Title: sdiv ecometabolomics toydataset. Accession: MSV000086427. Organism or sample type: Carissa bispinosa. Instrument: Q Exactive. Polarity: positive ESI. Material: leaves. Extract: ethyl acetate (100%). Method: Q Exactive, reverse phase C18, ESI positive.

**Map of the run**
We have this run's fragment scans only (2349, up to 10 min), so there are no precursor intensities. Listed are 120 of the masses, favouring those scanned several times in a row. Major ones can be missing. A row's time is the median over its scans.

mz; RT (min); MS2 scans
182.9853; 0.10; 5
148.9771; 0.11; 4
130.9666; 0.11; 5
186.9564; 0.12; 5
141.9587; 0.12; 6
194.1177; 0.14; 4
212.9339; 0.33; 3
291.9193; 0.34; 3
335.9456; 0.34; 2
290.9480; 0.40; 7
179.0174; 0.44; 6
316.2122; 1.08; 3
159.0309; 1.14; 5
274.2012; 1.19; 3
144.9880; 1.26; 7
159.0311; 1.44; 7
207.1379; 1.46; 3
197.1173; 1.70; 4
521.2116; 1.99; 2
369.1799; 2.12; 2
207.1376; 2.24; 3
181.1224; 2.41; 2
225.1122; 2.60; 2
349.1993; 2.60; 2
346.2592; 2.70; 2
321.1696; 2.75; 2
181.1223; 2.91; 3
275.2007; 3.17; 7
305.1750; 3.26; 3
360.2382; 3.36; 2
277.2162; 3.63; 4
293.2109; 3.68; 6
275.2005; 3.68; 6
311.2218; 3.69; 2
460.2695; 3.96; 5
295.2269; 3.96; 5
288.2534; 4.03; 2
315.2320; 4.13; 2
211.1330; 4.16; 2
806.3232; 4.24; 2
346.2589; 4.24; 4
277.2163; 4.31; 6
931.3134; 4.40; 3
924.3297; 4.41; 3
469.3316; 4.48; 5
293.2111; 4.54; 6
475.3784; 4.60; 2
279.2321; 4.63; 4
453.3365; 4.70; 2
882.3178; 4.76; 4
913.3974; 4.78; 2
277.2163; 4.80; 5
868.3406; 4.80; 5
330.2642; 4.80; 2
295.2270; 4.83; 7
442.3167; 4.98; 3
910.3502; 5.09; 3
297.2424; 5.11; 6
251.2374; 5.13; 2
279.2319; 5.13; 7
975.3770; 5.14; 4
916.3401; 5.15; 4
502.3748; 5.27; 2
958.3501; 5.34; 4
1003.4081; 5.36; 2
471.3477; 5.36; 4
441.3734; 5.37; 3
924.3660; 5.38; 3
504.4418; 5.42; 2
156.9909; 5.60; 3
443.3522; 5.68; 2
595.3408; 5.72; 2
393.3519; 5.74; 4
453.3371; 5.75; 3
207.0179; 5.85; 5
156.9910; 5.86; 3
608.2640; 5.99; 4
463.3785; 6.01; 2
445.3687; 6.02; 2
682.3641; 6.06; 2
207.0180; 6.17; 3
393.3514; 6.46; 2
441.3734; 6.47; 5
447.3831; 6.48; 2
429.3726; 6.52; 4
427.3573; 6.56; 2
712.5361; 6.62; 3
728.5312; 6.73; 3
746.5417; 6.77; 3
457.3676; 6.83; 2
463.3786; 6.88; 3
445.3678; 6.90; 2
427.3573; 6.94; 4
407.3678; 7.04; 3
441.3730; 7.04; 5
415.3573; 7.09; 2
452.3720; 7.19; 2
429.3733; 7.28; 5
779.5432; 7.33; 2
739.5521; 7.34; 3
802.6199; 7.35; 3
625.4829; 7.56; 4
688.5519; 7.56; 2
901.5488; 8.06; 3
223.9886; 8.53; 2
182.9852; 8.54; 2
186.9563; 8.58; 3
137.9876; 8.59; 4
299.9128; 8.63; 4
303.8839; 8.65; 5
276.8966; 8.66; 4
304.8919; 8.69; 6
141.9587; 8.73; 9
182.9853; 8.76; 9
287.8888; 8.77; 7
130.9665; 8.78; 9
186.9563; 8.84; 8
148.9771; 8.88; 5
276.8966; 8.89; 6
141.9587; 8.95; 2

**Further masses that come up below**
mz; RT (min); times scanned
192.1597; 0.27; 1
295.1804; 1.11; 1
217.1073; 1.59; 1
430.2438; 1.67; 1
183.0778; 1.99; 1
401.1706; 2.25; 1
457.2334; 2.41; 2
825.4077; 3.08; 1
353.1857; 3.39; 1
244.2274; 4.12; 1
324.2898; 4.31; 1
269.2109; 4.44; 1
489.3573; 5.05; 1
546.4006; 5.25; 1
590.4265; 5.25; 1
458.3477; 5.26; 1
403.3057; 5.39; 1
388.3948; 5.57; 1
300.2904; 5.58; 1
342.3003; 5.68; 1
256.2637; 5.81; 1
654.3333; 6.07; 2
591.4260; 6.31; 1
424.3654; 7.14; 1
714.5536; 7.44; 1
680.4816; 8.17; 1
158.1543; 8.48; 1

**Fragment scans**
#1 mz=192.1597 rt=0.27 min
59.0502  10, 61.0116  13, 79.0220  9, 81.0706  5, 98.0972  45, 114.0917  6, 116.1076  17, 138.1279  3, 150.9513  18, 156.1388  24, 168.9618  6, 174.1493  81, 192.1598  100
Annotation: Level 3: C9H21NO3 | [M+H]+ | Triisopropanolamine or isomer | CC(O)CN(CC(C)O)CC(C)O.
Fragment ions:
  192.1598 = C9H22NO3+ precursor
  174.1493 = C9H20NO2+ (loss of H2O)
  156.1388 = C9H18NO+ (loss of 2 H2O)
  138.1279 = C9H16N+ (loss of 3 H2O)
  116.1076 = C6H14NO+ (loss of C3H8O2)
  114.0917 = C6H12NO+
  98.0972 = C6H12N+
  81.0706 = C6H9+
  59.0502 = C3H7O+

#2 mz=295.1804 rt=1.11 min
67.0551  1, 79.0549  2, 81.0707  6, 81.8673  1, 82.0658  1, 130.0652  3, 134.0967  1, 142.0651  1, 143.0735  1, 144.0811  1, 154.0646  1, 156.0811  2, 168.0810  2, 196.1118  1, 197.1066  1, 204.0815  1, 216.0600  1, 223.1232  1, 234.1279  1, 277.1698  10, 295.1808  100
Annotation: [M+H]+, C19H22N2O, C=CC1CN2CCC1CC2C(O)c1ccnc2ccccc12, cinchonine [level 2]. (Alkaloids and derivatives / Cinchona alkaloids).
Fragment ions:
  295.1808 = C19H23N2O+ precursor
  277.1698 = C19H21N2+ (loss of H2O)
  234.1279 = C17H16N+ (loss of C2H7NO)
  168.0810 = C12H10N+
  156.0811 = C11H10N+
  134.0967 = C9H12N+
  130.0652 = C9H8N+
  81.0707 = C6H9+
  79.0549 = C6H7+

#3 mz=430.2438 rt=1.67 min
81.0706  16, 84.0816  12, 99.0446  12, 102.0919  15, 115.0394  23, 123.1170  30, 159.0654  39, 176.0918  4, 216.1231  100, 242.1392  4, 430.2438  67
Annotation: [M+H]+ of C21H35NO8, probably COC(=O)CCC(=O)OCCN1C(C)(C)CC(OC(=O)CCC(=O)OC)CC1(C)C. (p = 0.77). Class: Carboxylic acids and derivatives.
Fragment ions:
  430.2438 = C21H36NO8+ precursor
  242.1392 = C12H20NO4+
  216.1231 = C10H18NO4+
  176.0918 = C7H14NO4+
  159.0654 = C7H11O4+
  123.1170 = C9H15+
  115.0394 = C5H7O3+
  102.0919 = C5H12NO+
  99.0446 = C5H7O2+
  84.0816 = C5H10N+ tetrahydropyridinium (piperidine type)
  81.0706 = C6H9+
Possible structures for C21H35NO8 [M+H]+ (probability):
  COC(=O)CCC(=O)OCCN1C(C)(C)CC(OC(=O)CCC(=O)OC)CC1(C)C: 0.77
  other: 0.23

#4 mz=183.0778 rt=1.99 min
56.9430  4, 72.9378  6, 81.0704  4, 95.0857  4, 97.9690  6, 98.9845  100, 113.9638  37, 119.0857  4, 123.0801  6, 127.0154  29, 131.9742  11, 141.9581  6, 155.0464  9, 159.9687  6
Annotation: Tentatively Triethyl phosphate, CCOP(=O)(OCC)OCC or a related isomer (C6H15O4P, [M+H]+). A better scan would help confirm this. (p = 0.64).
Fragment ions:
  155.0464 = C4H12O4P+ (loss of C2H4)
  127.0154 = C2H8O4P+ (loss of C4H8)
  98.9845 = H4O4P+ (loss of C6H12)
  81.0704 = C6H9+
Possible structures for C6H15O4P [M+H]+ (probability):
  Triethyl phosphate, CCOP(=O)(OCC)OCC: 0.30
  other: 0.70

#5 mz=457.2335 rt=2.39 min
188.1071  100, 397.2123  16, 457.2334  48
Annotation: Vindoline, C25H32N2O6, [M+H]+, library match (level 2). SMILES CCC12C=CCN3CCC4(c5ccc(OC)cc5N(C)C4C(O)(C(=O)OC)C1OC(C)=O)C32. Compound class: Plumeran-type alkaloids.
Fragment ions:
  457.2334 = C25H33N2O6+ precursor
  397.2123 = C23H29N2O4+ (loss of C2H4O2)
  188.1071 = C12H14NO+

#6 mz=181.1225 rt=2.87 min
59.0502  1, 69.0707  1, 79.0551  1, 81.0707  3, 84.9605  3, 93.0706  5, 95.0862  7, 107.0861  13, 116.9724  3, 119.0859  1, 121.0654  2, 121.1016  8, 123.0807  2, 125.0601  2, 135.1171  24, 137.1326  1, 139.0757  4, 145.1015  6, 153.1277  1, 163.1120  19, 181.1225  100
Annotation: Putatively Dihydroactinidiolide (C11H16O2, [M+H]+): C12(C)CCCC(C)(C)C1=CC(=O)O2 No standard was run, so an isomer is possible.
Fragment ions:
  181.1225 = C11H17O2+ precursor
  163.1120 = C11H15O+ (loss of H2O)
  153.1277 = C10H17O+ (loss of CO)
  145.1015 = C11H13+ (loss of 2 H2O)
  139.0757 = C8H11O2+ (loss of C3H6)
  137.1326 = C10H17+ (loss of CO2)
  135.1171 = C10H15+ (loss of CH2O2)
  125.0601 = C7H9O2+ (loss of C4H8)
  123.0807 = C8H11O+ (loss of C3H6O)
  121.1016 = C9H13+ (loss of C2H4O2)
  121.0654 = C8H9O+ (loss of C3H8O)
  119.0859 = C9H11+ (loss of C2H6O2)
  107.0861 = C8H11+ (loss of C3H6O2)
  95.0862 = C7H11+ (loss of C4H6O2)
  93.0706 = C7H9+ (loss of C4H8O2)
  81.0707 = C6H9+
  79.0551 = C6H7+
  69.0707 = C5H9+
  59.0502 = C3H7O+

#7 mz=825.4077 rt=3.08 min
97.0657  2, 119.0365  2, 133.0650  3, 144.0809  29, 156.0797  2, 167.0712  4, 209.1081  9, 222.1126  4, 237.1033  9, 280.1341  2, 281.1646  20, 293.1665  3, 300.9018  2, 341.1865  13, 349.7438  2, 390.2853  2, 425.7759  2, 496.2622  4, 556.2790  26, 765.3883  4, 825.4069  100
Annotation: CCC(=O)CC1CN(C=O)CCc2c([nH]c3ccccc23)C(C(=O)OC)(c2cc3c(cc2OC)N(C)C2C(O)(C(=O)OC)C(OC(C)=O)C4(CC)C=CCN5CCC32C54)C1 or a close isomer (C46H56N4O10, [M+H]+). (p = 0.92).
Fragment ions:
  825.4069 = C46H57N4O10+ precursor
  765.3883 = C44H53N4O8+ (loss of C2H4O2)
  556.2790 = C30H40N2O8+•
  496.2622 = C31H34N3O3+
  390.2853 = C20H40NO6+
  341.1865 = C20H25N2O3+
  293.1665 = C19H21N2O+
  281.1646 = C18H21N2O+
  280.1341 = C18H18NO2+
  237.1033 = C15H13N2O+
  222.1126 = C12H16NO3+
  209.1081 = C14H13N2+
  167.0712 = C9H11O3+
  144.0809 = C10H10N+
  133.0650 = C9H9O+
  119.0365 = C5H3N4+
  97.0657 = C6H9O+
Possible structures for C46H56N4O10 [M+H]+ (probability):
  CCC(=O)CC1CN(C=O)CCc2c([nH]c3ccccc23)C(C(=O)OC)(c2cc3c(cc2OC)N(C)C2C(O)(C(=O)OC)C(OC(C)=O)C4(CC)C=CCN5CCC32C54)C1: 0.39
  Vincristine, CCC1(O)CC2CN(CCc3c([nH]c4ccccc34)C(C(=O)OC)(c3cc4c(cc3OC)N(C=O)C3C(O)(C(=O)OC)C(OC(C)=O)C5(CC)C=CCN6CCC43C65)C2)C1: 0.15
  CCC12C[N+]3([O-])CCc4c([nH]c5ccccc45)C(OC(C)=O)(c4cc5c(cc4OC)N(C)C4C(O)(C(=O)OC)C(OC(C)=O)C6(CC)C=CCN7CCC54C76)CC(C3)C1O2: 0.06
  other: 0.40

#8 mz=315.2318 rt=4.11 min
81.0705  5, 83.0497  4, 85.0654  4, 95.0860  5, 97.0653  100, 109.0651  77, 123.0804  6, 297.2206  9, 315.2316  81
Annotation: progesterone, C21H30O2, [M+H]+, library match (level 2). SMILES CC(=O)C1CCC2C3CCC4=CC(=O)CCC4(C)C3CCC12C Alternative with the same formula: CC(=O)C1CCC2C3CC=C4CC(=O)CCC4(C)C3CCC12C.
Fragment ions:
  315.2316 = C21H31O2+ precursor
  123.0804 = C8H11O+
  109.0651 = C7H9O+
  97.0653 = C6H9O+
  95.0860 = C7H11+
  85.0654 = C5H9O+
  83.0497 = C5H7O+
  81.0705 = C6H9+

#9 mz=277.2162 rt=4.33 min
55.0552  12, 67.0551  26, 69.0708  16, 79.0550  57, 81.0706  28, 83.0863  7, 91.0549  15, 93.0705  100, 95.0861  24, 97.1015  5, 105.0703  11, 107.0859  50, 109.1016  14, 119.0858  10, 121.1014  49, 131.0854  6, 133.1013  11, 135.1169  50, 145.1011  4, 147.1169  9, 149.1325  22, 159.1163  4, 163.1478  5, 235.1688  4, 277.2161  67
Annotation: C18H30O3, seen as [M+H-H2O]+: FA 18:3;O. Class: fatty acid.
Fragment ions:
  277.2161 = C18H29O2+ precursor
  163.1478 = C12H19+
  149.1325 = C11H17+
  147.1169 = C11H15+
  145.1011 = C11H13+
  135.1169 = C10H15+
  133.1013 = C10H13+
  131.0854 = C10H11+
  121.1014 = C9H13+
  119.0858 = C9H11+
  109.1016 = C8H13+
  107.0859 = C8H11+
  105.0703 = C8H9+
  97.1015 = C7H13+
  95.0861 = C7H11+
  93.0705 = C7H9+
  91.0549 = C7H7+
  83.0863 = C6H11+
  81.0706 = C6H9+
  79.0550 = C6H7+
  69.0708 = C5H9+
  67.0551 = C5H7+
  55.0552 = C4H7+

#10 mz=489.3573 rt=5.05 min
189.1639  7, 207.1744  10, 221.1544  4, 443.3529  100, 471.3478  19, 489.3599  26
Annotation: Tentatively euscaphic acid, CC1CCC2(C(=O)O)CCC3(C)C(=CCC4C5(C)CC(O)C(O)C(C)(C)C5CCC43C)C2C1(C)O or a related isomer (C30H48O5, [M+H]+). (p = 0.56).
Fragment ions:
  489.3599 = C30H49O5+ precursor
  471.3478 = C30H47O4+ (loss of H2O)
  443.3529 = C29H47O3+ (loss of CH2O2)
  221.1544 = C14H21O2+
  207.1744 = C14H23O+
  189.1639 = C14H21+
Possible structures for C30H48O5 [M+H]+ (probability):
  euscaphic acid, CC1CCC2(C(=O)O)CCC3(C)C(=CCC4C5(C)CC(O)C(O)C(C)(C)C5CCC43C)C2C1(C)O: 0.46
  arjunic acid, CC1(C)CCC2(C(=O)O)CCC3(C)C(=CCC4C5(C)CC(O)C(O)C(C)(C)C5CCC43C)C2C1O: 0.05
  CC1(C)CCC2(C(=O)O)CCC3(C)C(=CCC4C(C)(CCC(=O)O)C(C(C)(C)O)CCC43C)C2C1: 0.04
  other: 0.45

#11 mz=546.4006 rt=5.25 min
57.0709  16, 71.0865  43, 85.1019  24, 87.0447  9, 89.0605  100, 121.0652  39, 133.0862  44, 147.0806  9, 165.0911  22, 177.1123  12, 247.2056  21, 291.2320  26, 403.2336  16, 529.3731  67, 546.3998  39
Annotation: Tentatively CCCCCCCCCc1ccc(OCCOCCOCCOCCOCCOCCOCCO)cc1 (C29H52O8, [M+NH4]+). (p = 0.56). Class: Phenol ethers.
Fragment ions:
  546.3998 = C29H56NO8+ precursor
  529.3731 = C29H53O8+ (loss of NH3)
  403.2336 = C20H35O8+
  291.2320 = C19H31O2+
  247.2056 = C17H27O+
  165.0911 = C10H13O2+
  147.0806 = C10H11O+
  121.0652 = C8H9O+
  87.0447 = C4H7O2+
  85.1019 = C6H13+
  71.0865 = C5H11+
  57.0709 = C4H9+
Possible structures for C29H52O8 [M+NH4]+ (probability):
  CCCCCCCCCc1ccc(OCCOCCOCCOCCOCCOCCOCCO)cc1: 0.56
  CCCCCCC(C)(C)c1ccc(OCCOCCOCCOCCOCCOCCOCCO)cc1: 0.09
  CCC(C)CCC(CC)c1ccc(OCCOCCOCCOCCOCCOCCOCCO)cc1: 0.04
  other: 0.31

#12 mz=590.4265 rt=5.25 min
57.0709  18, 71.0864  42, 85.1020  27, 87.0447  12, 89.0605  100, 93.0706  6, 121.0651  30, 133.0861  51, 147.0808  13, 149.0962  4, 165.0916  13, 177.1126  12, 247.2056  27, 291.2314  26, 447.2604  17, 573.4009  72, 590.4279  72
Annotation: Tentatively CCCCCCCCCc1ccc(OCCOCCOCCOCCOCCOCCOCCOCCO)cc1 or a related isomer (C31H56O9, [M+NH4]+). (p = 0.53). Class: Phenol ethers.
Fragment ions:
  590.4279 = C31H60NO9+ precursor
  573.4009 = C31H57O9+ (loss of NH3)
  447.2604 = C22H39O9+
  247.2056 = C17H27O+
  165.0916 = C10H13O2+
  149.0962 = C10H13O+
  147.0808 = C10H11O+
  121.0651 = C8H9O+
  93.0706 = C7H9+
  87.0447 = C4H7O2+
  85.1020 = C6H13+
  71.0864 = C5H11+
  57.0709 = C4H9+
Possible structures for C31H56O9 [M+NH4]+ (probability):
  CCCCCCCCCc1ccc(OCCOCCOCCOCCOCCOCCOCCOCCO)cc1: 0.42
  CCCCCCC(C)(C)c1ccc(OCCOCCOCCOCCOCCOCCOCCOCCO)cc1: 0.07
  CCC(C)CCC(CC)c1ccc(OCCOCCOCCOCCOCCOCCOCCOCCO)cc1: 0.03
  other: 0.48

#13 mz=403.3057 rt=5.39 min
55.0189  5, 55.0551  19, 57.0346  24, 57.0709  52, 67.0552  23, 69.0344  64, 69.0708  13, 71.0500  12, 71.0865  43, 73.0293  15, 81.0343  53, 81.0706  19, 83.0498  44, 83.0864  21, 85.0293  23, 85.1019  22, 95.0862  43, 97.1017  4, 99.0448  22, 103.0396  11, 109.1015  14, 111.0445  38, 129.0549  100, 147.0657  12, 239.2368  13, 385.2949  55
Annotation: Tentatively Span 40, CCCCCCCCCCCCCCCC(=O)OCC(O)C1OCC(O)C1O or a related isomer (C22H42O6, [M+H]+). (p = 0.66). Class: Fatty Acyls.
Fragment ions:
  385.2949 = C22H41O5+ (loss of H2O)
  239.2368 = C16H31O+
  147.0657 = C6H11O4+
  129.0549 = C6H9O3+
  111.0445 = C6H7O2+
  109.1015 = C8H13+
  103.0396 = C4H7O3+
  99.0448 = C5H7O2+
  97.1017 = C7H13+
  95.0862 = C7H11+
  85.1019 = C6H13+
  85.0293 = C4H5O2+
  83.0864 = C6H11+
  83.0498 = C5H7O+
  81.0706 = C6H9+
  81.0343 = C5H5O+
  73.0293 = C3H5O2+
  71.0865 = C5H11+
  71.0500 = C4H7O+
  69.0708 = C5H9+
  69.0344 = C4H5O+
  67.0552 = C5H7+
  57.0709 = C4H9+
  57.0346 = C3H5O+
  55.0551 = C4H7+
  55.0189 = C3H3O+

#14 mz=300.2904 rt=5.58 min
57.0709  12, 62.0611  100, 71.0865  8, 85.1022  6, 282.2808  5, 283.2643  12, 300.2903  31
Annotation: [M+H]+ of Palmitoylethanolamide (C18H37NO2); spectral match. CCCCCCCCCCCCCCCC(=O)NCCO Lipid shorthand: NAE 16:0. Chain isomers are possible. Class: Carboximidic acids and derivatives.
Fragment ions:
  300.2903 = C18H38NO2+ precursor
  283.2643 = C18H35O2+ (loss of NH3)
  282.2808 = C18H36NO+ (loss of H2O)
  85.1022 = C6H13+
  71.0865 = C5H11+
  62.0611 = C2H8NO+
  57.0709 = C4H9+

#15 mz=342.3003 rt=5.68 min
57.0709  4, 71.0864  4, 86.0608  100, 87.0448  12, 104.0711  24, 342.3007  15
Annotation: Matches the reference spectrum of GABA-C16:0. Formula C20H39NO3, ion [M+H]+, structure C(CCCCC)CCCCCCCCCC(=O)NCCCC(=O)O. Alternative with the same formula: N-Stearoylglycine.
Fragment ions:
  342.3007 = C20H40NO3+ precursor
  104.0711 = C4H10NO2+
  87.0448 = C4H7O2+
  86.0608 = C4H8NO+
  71.0864 = C5H11+
  57.0709 = C4H9+

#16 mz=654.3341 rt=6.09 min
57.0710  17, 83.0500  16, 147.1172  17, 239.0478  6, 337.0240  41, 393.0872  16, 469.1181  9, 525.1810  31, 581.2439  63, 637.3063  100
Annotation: Tentatively CC(C)(C)c1ccc(OP2(=O)OCC3(CO2)COP(=O)(Oc2ccc(C(C)(C)C)cc2C(C)(C)C)OC3)c(C(C)(C)C)c1 (C33H50O8P2, [M+NH4]+). (p = 0.65). Class: Organic phosphoric acids and derivatives.
Fragment ions:
  637.3063 = C33H51O8P2+ (loss of NH3)
  581.2439 = C29H43O8P2+ (loss of C4H11N)
  525.1810 = C25H35O8P2+
  469.1181 = C21H27O8P2+
  393.0872 = C15H23O8P2+
  337.0240 = C11H15O8P2+
  239.0478 = C11H12O4P+
  147.1172 = C11H15+
  83.0500 = C5H7O+
  57.0710 = C4H9+
Possible structures for C33H50O8P2 [M+NH4]+ (probability):
  CC(C)(C)c1ccc(OP2(=O)OCC3(CO2)COP(=O)(Oc2ccc(C(C)(C)C)cc2C(C)(C)C)OC3)c(C(C)(C)C)c1: 0.65
  other: 0.35

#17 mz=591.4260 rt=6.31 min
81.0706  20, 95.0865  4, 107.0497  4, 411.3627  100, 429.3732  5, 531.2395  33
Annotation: Tentatively CCC(CCC(C)C1CCC2C3C(=O)C=C4CC(OC5OC(CO)C(O)C(O)C5O)CCC4(C)C3CCC12C)C(C)C or a related isomer (C35H58O7, [M+H]+). (p = 0.63). Class: Steroids and steroid derivatives.
Fragment ions:
  429.3732 = C29H49O2+
  411.3627 = C29H47O+
  107.0497 = C7H7O+
  95.0865 = C7H11+
  81.0706 = C6H9+

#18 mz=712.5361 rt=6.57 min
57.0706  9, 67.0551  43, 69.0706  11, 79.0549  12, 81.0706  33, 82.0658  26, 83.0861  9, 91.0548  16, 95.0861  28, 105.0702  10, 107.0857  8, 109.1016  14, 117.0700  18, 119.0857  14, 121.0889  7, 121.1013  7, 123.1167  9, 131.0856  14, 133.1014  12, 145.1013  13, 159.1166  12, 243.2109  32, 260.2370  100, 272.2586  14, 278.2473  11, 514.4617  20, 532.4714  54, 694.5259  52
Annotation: Tentatively the lipid HexCer 34:3;O3 (C40H73NO9, [M+H]+). (p = 0.60).
Fragment ions:
  694.5259 = C40H72NO8+ (loss of H2O)
  272.2586 = C16H34NO2+
  260.2370 = C18H30N+
  243.2109 = C18H27+
  159.1166 = C12H15+
  145.1013 = C11H13+
  133.1014 = C10H13+
  131.0856 = C10H11+
  123.1167 = C9H15+
  121.1013 = C9H13+
  119.0857 = C9H11+
  117.0700 = C9H9+
  109.1016 = C8H13+
  107.0857 = C8H11+
  105.0702 = C8H9+
  95.0861 = C7H11+
  91.0548 = C7H7+
  83.0861 = C6H11+
  82.0658 = C5H8N+
  81.0706 = C6H9+
  79.0549 = C6H7+
  69.0706 = C5H9+
  67.0551 = C5H7+
  57.0706 = C4H9+

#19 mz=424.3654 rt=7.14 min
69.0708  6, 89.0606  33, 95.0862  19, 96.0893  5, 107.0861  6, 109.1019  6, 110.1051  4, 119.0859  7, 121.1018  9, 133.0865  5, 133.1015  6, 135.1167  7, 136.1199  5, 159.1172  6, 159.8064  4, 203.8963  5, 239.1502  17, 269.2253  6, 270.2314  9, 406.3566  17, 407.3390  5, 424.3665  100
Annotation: Tentatively Laureth-5, CCCCCCCCCCCCOCCOCCOCCOCCOCCO or a related isomer (C22H46O6, [M+NH4]+). (p = 0.65). Class: Organooxygen compounds. A better scan would help confirm this.
Fragment ions:
  424.3665 = C22H50NO6+ precursor
  407.3390 = C22H47O6+ (loss of NH3)
  239.1502 = C10H23O6+
  159.1172 = C12H15+
  135.1167 = C10H15+
  133.1015 = C10H13+
  121.1018 = C9H13+
  119.0859 = C9H11+
  109.1019 = C8H13+
  107.0861 = C8H11+
  95.0862 = C7H11+
  69.0708 = C5H9+
Possible structures for C22H46O6 [M+NH4]+ (probability):
  Laureth-5, CCCCCCCCCCCCOCCOCCOCCOCCOCCO: 0.40
  CCCCCCCCCCC(C)OCCOCCOCCOCCOCCO: 0.13
  CCCCCCCCCC(CC)OCCOCCOCCOCCOCCO: 0.07
  CCCCCCCC(CCCC)OCCOCCOCCOCCOCCO: 0.03
  other: 0.37

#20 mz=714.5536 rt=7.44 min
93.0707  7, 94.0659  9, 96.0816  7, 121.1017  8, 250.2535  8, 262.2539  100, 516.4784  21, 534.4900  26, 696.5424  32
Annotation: Tentatively the lipid HexCer 34:2;O3 (C40H75NO9, [M+H]+). (p = 0.61).
Fragment ions:
  696.5424 = C40H74NO8+ (loss of H2O)
  534.4900 = C34H64NO3+
  516.4784 = C34H62NO2+
  262.2539 = C18H32N+
  250.2535 = C17H32N+
  121.1017 = C9H13+
  96.0816 = C6H10N+
  94.0659 = C6H8N+
  93.0707 = C7H9+

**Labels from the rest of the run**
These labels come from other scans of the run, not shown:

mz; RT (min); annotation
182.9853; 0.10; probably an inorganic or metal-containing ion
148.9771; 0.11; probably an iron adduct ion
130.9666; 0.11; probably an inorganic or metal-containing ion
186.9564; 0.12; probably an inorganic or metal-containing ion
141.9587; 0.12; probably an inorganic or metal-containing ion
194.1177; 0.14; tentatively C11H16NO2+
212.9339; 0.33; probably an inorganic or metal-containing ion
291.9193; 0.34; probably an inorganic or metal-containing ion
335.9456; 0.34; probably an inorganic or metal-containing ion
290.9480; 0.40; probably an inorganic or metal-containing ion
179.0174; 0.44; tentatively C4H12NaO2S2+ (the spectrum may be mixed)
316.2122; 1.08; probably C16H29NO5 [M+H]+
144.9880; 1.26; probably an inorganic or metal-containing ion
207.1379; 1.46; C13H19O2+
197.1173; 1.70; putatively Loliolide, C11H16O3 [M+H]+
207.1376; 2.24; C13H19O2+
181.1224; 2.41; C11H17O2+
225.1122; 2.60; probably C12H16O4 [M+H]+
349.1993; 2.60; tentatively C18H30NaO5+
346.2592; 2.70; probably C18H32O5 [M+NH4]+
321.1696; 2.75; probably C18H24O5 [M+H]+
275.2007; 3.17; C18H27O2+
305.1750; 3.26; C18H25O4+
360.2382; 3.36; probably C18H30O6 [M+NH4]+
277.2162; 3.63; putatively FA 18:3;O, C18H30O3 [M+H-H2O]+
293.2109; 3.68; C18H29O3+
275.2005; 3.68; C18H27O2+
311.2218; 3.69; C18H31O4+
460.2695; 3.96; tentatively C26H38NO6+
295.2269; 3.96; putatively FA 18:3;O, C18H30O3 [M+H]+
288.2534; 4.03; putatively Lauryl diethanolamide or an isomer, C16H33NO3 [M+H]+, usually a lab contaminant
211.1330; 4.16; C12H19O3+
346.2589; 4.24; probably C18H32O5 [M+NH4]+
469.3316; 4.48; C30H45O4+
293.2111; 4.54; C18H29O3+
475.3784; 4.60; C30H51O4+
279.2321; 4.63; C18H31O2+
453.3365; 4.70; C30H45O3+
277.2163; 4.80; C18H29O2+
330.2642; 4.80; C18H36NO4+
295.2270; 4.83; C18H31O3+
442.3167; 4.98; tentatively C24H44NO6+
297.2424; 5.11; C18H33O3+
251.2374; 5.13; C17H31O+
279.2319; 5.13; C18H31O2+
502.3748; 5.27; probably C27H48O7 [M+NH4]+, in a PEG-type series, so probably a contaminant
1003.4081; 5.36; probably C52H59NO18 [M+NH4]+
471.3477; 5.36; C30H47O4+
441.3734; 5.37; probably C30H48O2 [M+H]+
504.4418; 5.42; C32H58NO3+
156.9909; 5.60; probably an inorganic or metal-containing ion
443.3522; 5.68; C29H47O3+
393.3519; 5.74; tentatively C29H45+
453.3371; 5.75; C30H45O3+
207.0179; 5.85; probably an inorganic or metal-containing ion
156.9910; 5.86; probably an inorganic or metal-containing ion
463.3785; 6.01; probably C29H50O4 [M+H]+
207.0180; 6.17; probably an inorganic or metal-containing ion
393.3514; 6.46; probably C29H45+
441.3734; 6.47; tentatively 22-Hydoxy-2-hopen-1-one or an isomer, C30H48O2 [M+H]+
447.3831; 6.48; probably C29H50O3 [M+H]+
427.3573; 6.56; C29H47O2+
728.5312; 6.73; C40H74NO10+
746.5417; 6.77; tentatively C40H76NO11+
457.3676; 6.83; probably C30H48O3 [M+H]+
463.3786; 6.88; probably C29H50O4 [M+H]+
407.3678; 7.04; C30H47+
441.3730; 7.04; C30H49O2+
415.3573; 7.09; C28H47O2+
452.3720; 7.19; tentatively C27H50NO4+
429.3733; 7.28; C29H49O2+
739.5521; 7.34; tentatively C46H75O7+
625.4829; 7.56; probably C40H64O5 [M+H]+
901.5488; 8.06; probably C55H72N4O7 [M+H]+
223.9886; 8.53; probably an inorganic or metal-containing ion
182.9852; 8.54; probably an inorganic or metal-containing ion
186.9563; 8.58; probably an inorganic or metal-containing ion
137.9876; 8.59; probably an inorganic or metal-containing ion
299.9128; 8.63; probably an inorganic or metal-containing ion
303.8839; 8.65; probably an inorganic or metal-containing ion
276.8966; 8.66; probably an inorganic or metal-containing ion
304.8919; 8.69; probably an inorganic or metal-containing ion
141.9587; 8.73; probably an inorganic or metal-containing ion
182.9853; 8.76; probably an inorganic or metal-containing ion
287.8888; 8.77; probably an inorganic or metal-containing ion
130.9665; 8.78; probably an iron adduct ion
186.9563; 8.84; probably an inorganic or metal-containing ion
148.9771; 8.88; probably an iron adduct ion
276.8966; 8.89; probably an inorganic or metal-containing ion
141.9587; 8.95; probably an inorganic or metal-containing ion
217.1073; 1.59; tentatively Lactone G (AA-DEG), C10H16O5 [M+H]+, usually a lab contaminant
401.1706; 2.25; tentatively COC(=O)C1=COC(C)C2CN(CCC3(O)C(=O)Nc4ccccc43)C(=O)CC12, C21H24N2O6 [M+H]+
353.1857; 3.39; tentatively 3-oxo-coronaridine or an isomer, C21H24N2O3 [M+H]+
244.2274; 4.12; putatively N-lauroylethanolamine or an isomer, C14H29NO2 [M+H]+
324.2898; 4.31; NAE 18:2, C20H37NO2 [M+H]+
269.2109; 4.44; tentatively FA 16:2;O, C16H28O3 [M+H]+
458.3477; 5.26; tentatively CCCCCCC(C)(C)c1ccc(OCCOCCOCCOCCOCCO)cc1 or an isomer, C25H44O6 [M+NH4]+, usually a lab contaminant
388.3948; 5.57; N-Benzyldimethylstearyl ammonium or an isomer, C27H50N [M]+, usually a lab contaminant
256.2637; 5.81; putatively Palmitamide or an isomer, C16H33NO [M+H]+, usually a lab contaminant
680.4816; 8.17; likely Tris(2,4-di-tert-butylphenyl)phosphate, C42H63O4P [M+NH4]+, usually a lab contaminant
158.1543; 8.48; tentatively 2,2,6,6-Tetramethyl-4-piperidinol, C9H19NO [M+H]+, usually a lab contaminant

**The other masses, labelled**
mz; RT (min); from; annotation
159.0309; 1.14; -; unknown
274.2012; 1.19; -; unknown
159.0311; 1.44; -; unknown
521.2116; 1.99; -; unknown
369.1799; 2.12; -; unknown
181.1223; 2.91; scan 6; putatively Dihydroactinidiolide, C11H16O2 [M+H]+
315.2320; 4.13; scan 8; putatively progesterone or an isomer, C21H30O2 [M+H]+
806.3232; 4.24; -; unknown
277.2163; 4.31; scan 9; putatively FA 18:3;O, C18H30O3 [M+H-H2O]+
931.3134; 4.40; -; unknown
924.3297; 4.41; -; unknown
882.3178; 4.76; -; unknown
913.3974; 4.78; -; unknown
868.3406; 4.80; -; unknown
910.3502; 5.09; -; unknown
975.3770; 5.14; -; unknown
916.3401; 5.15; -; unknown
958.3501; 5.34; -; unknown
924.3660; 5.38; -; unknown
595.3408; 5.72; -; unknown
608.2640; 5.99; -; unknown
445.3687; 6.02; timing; probably [M+H-H2O]+ of the molecule that gives 463.3785 (C29H50O4)
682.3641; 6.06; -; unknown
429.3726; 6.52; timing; probably [M+H-H2O]+ of the molecule that gives 447.3831 (C29H50O3)
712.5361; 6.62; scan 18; tentatively HexCer 34:3;O3, C40H73NO9 [M+H]+
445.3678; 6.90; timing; probably [M+H-H2O]+ of the molecule that gives 463.3786 (C29H50O4)
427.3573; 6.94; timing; probably [M+H-2H2O]+ of the molecule that gives 463.3786 (C29H50O4)
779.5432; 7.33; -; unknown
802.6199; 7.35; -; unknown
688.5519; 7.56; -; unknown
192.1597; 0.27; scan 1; tentatively Triisopropanolamine or an isomer, C9H21NO3 [M+H]+, usually a lab contaminant
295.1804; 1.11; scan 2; putatively cinchonine, C19H22N2O [M+H]+
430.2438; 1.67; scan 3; likely COC(=O)CCC(=O)OCCN1C(C)(C)CC(OC(=O)CCC(=O)OC)CC1(C)C, C21H35NO8 [M+H]+, usually a lab contaminant
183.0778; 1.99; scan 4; tentatively Triethyl phosphate or an isomer, C6H15O4P [M+H]+, usually a lab contaminant
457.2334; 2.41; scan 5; putatively Vindoline, C25H32N2O6 [M+H]+
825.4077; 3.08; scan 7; CCC(=O)CC1CN(C=O)CCc2c([nH]c3ccccc23)C(C(=O)OC)(c2cc3c(cc2OC)N(C)C2C(O)(C(=O)OC)C(OC(C)=O)C4(CC)C=CCN5CCC32C54)C1 or an isomer, C46H56N4O10 [M+H]+
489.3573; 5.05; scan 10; tentatively euscaphic acid or an isomer, C30H48O5 [M+H]+
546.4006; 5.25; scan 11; tentatively CCCCCCCCCc1ccc(OCCOCCOCCOCCOCCOCCOCCO)cc1, C29H52O8 [M+NH4]+, usually a lab contaminant
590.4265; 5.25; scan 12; tentatively CCCCCCCCCc1ccc(OCCOCCOCCOCCOCCOCCOCCOCCO)cc1 or an isomer, C31H56O9 [M+NH4]+, usually a lab contaminant
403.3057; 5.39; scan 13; tentatively Span 40 or an isomer, C22H42O6 [M+H]+, usually a lab contaminant
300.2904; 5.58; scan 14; putatively Palmitoylethanolamide or an isomer, C18H37NO2 [M+H]+
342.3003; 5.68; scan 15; putatively GABA-C16:0 or an isomer, C20H39NO3 [M+H]+
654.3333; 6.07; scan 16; tentatively CC(C)(C)c1ccc(OP2(=O)OCC3(CO2)COP(=O)(Oc2ccc(C(C)(C)C)cc2C(C)(C)C)OC3)c(C(C)(C)C)c1, C33H50O8P2 [M+NH4]+, usually a lab contaminant
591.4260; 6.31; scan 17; tentatively CCC(CCC(C)C1CCC2C3C(=O)C=C4CC(OC5OC(CO)C(O)C(O)C5O)CCC4(C)C3CCC12C)C(C)C or an isomer, C35H58O7 [M+H]+
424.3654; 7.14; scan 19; tentatively Laureth-5 or an isomer, C22H46O6 [M+NH4]+, usually a lab contaminant
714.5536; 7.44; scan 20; tentatively HexCer 34:2;O3, C40H75NO9 [M+H]+

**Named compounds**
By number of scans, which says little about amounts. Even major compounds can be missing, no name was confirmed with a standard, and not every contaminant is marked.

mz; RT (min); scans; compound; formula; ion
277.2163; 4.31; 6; putatively FA 18:3;O; C18H30O3; [M+H-H2O]+
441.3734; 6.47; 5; tentatively 22-Hydoxy-2-hopen-1-one or an isomer; C30H48O2; [M+H]+
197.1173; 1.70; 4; putatively Loliolide; C11H16O3; [M+H]+
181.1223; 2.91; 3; putatively Dihydroactinidiolide; C11H16O2; [M+H]+
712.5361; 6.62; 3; tentatively HexCer 34:3;O3; C40H73NO9; [M+H]+
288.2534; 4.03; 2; putatively Lauryl diethanolamide or an isomer, usually a lab contaminant; C16H33NO3; [M+H]+
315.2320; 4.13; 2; putatively progesterone or an isomer; C21H30O2; [M+H]+
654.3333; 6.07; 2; tentatively CC(C)(C)c1ccc(OP2(=O)OCC3(CO2)COP(=O)(Oc2ccc(C(C)(C)C)cc2C(C)(C)C)OC3)c(C(C)(C)C)c1, usually a lab contaminant; C33H50O8P2; [M+NH4]+
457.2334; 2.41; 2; putatively Vindoline; C25H32N2O6; [M+H]+
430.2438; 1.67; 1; likely COC(=O)CCC(=O)OCCN1C(C)(C)CC(OC(=O)CCC(=O)OC)CC1(C)C, usually a lab contaminant; C21H35NO8; [M+H]+
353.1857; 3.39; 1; tentatively 3-oxo-coronaridine or an isomer; C21H24N2O3; [M+H]+
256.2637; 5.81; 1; putatively Palmitamide or an isomer, usually a lab contaminant; C16H33NO; [M+H]+
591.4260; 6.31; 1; tentatively CCC(CCC(C)C1CCC2C3C(=O)C=C4CC(OC5OC(CO)C(O)C(O)C5O)CCC4(C)C3CCC12C)C(C)C or an isomer; C35H58O7; [M+H]+
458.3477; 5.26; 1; tentatively CCCCCCC(C)(C)c1ccc(OCCOCCOCCOCCOCCO)cc1 or an isomer, usually a lab contaminant; C25H44O6; [M+NH4]+
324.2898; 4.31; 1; NAE 18:2; C20H37NO2; [M+H]+
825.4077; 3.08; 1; CCC(=O)CC1CN(C=O)CCc2c([nH]c3ccccc23)C(C(=O)OC)(c2cc3c(cc2OC)N(C)C2C(O)(C(=O)OC)C(OC(C)=O)C4(CC)C=CCN5CCC32C54)C1 or an isomer; C46H56N4O10; [M+H]+
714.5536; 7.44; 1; tentatively HexCer 34:2;O3; C40H75NO9; [M+H]+
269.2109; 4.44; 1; tentatively FA 16:2;O; C16H28O3; [M+H]+
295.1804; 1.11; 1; putatively cinchonine; C19H22N2O; [M+H]+
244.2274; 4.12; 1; putatively N-lauroylethanolamine or an isomer; C14H29NO2; [M+H]+
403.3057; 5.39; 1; tentatively Span 40 or an isomer, usually a lab contaminant; C22H42O6; [M+H]+
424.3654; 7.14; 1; tentatively Laureth-5 or an isomer, usually a lab contaminant; C22H46O6; [M+NH4]+
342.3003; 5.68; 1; putatively GABA-C16:0 or an isomer; C20H39NO3; [M+H]+
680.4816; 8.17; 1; likely Tris(2,4-di-tert-butylphenyl)phosphate, usually a lab contaminant; C42H63O4P; [M+NH4]+
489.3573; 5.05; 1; tentatively euscaphic acid or an isomer; C30H48O5; [M+H]+
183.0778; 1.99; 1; tentatively Triethyl phosphate or an isomer, usually a lab contaminant; C6H15O4P; [M+H]+
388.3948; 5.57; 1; N-Benzyldimethylstearyl ammonium or an isomer, usually a lab contaminant; C27H50N; [M]+
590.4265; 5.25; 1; tentatively CCCCCCCCCc1ccc(OCCOCCOCCOCCOCCOCCOCCOCCO)cc1 or an isomer, usually a lab contaminant; C31H56O9; [M+NH4]+
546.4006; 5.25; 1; tentatively CCCCCCCCCc1ccc(OCCOCCOCCOCCOCCOCCOCCO)cc1, usually a lab contaminant; C29H52O8; [M+NH4]+
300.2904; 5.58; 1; putatively Palmitoylethanolamide or an isomer; C18H37NO2; [M+H]+
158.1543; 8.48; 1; tentatively 2,2,6,6-Tetramethyl-4-piperidinol, usually a lab contaminant; C9H19NO; [M+H]+
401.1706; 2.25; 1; tentatively COC(=O)C1=COC(C)C2CN(CCC3(O)C(=O)Nc4ccccc43)C(=O)CC12; C21H24N2O6; [M+H]+
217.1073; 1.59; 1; tentatively Lactone G (AA-DEG), usually a lab contaminant; C10H16O5; [M+H]+
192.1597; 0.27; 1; tentatively Triisopropanolamine or an isomer, usually a lab contaminant; C9H21NO3; [M+H]+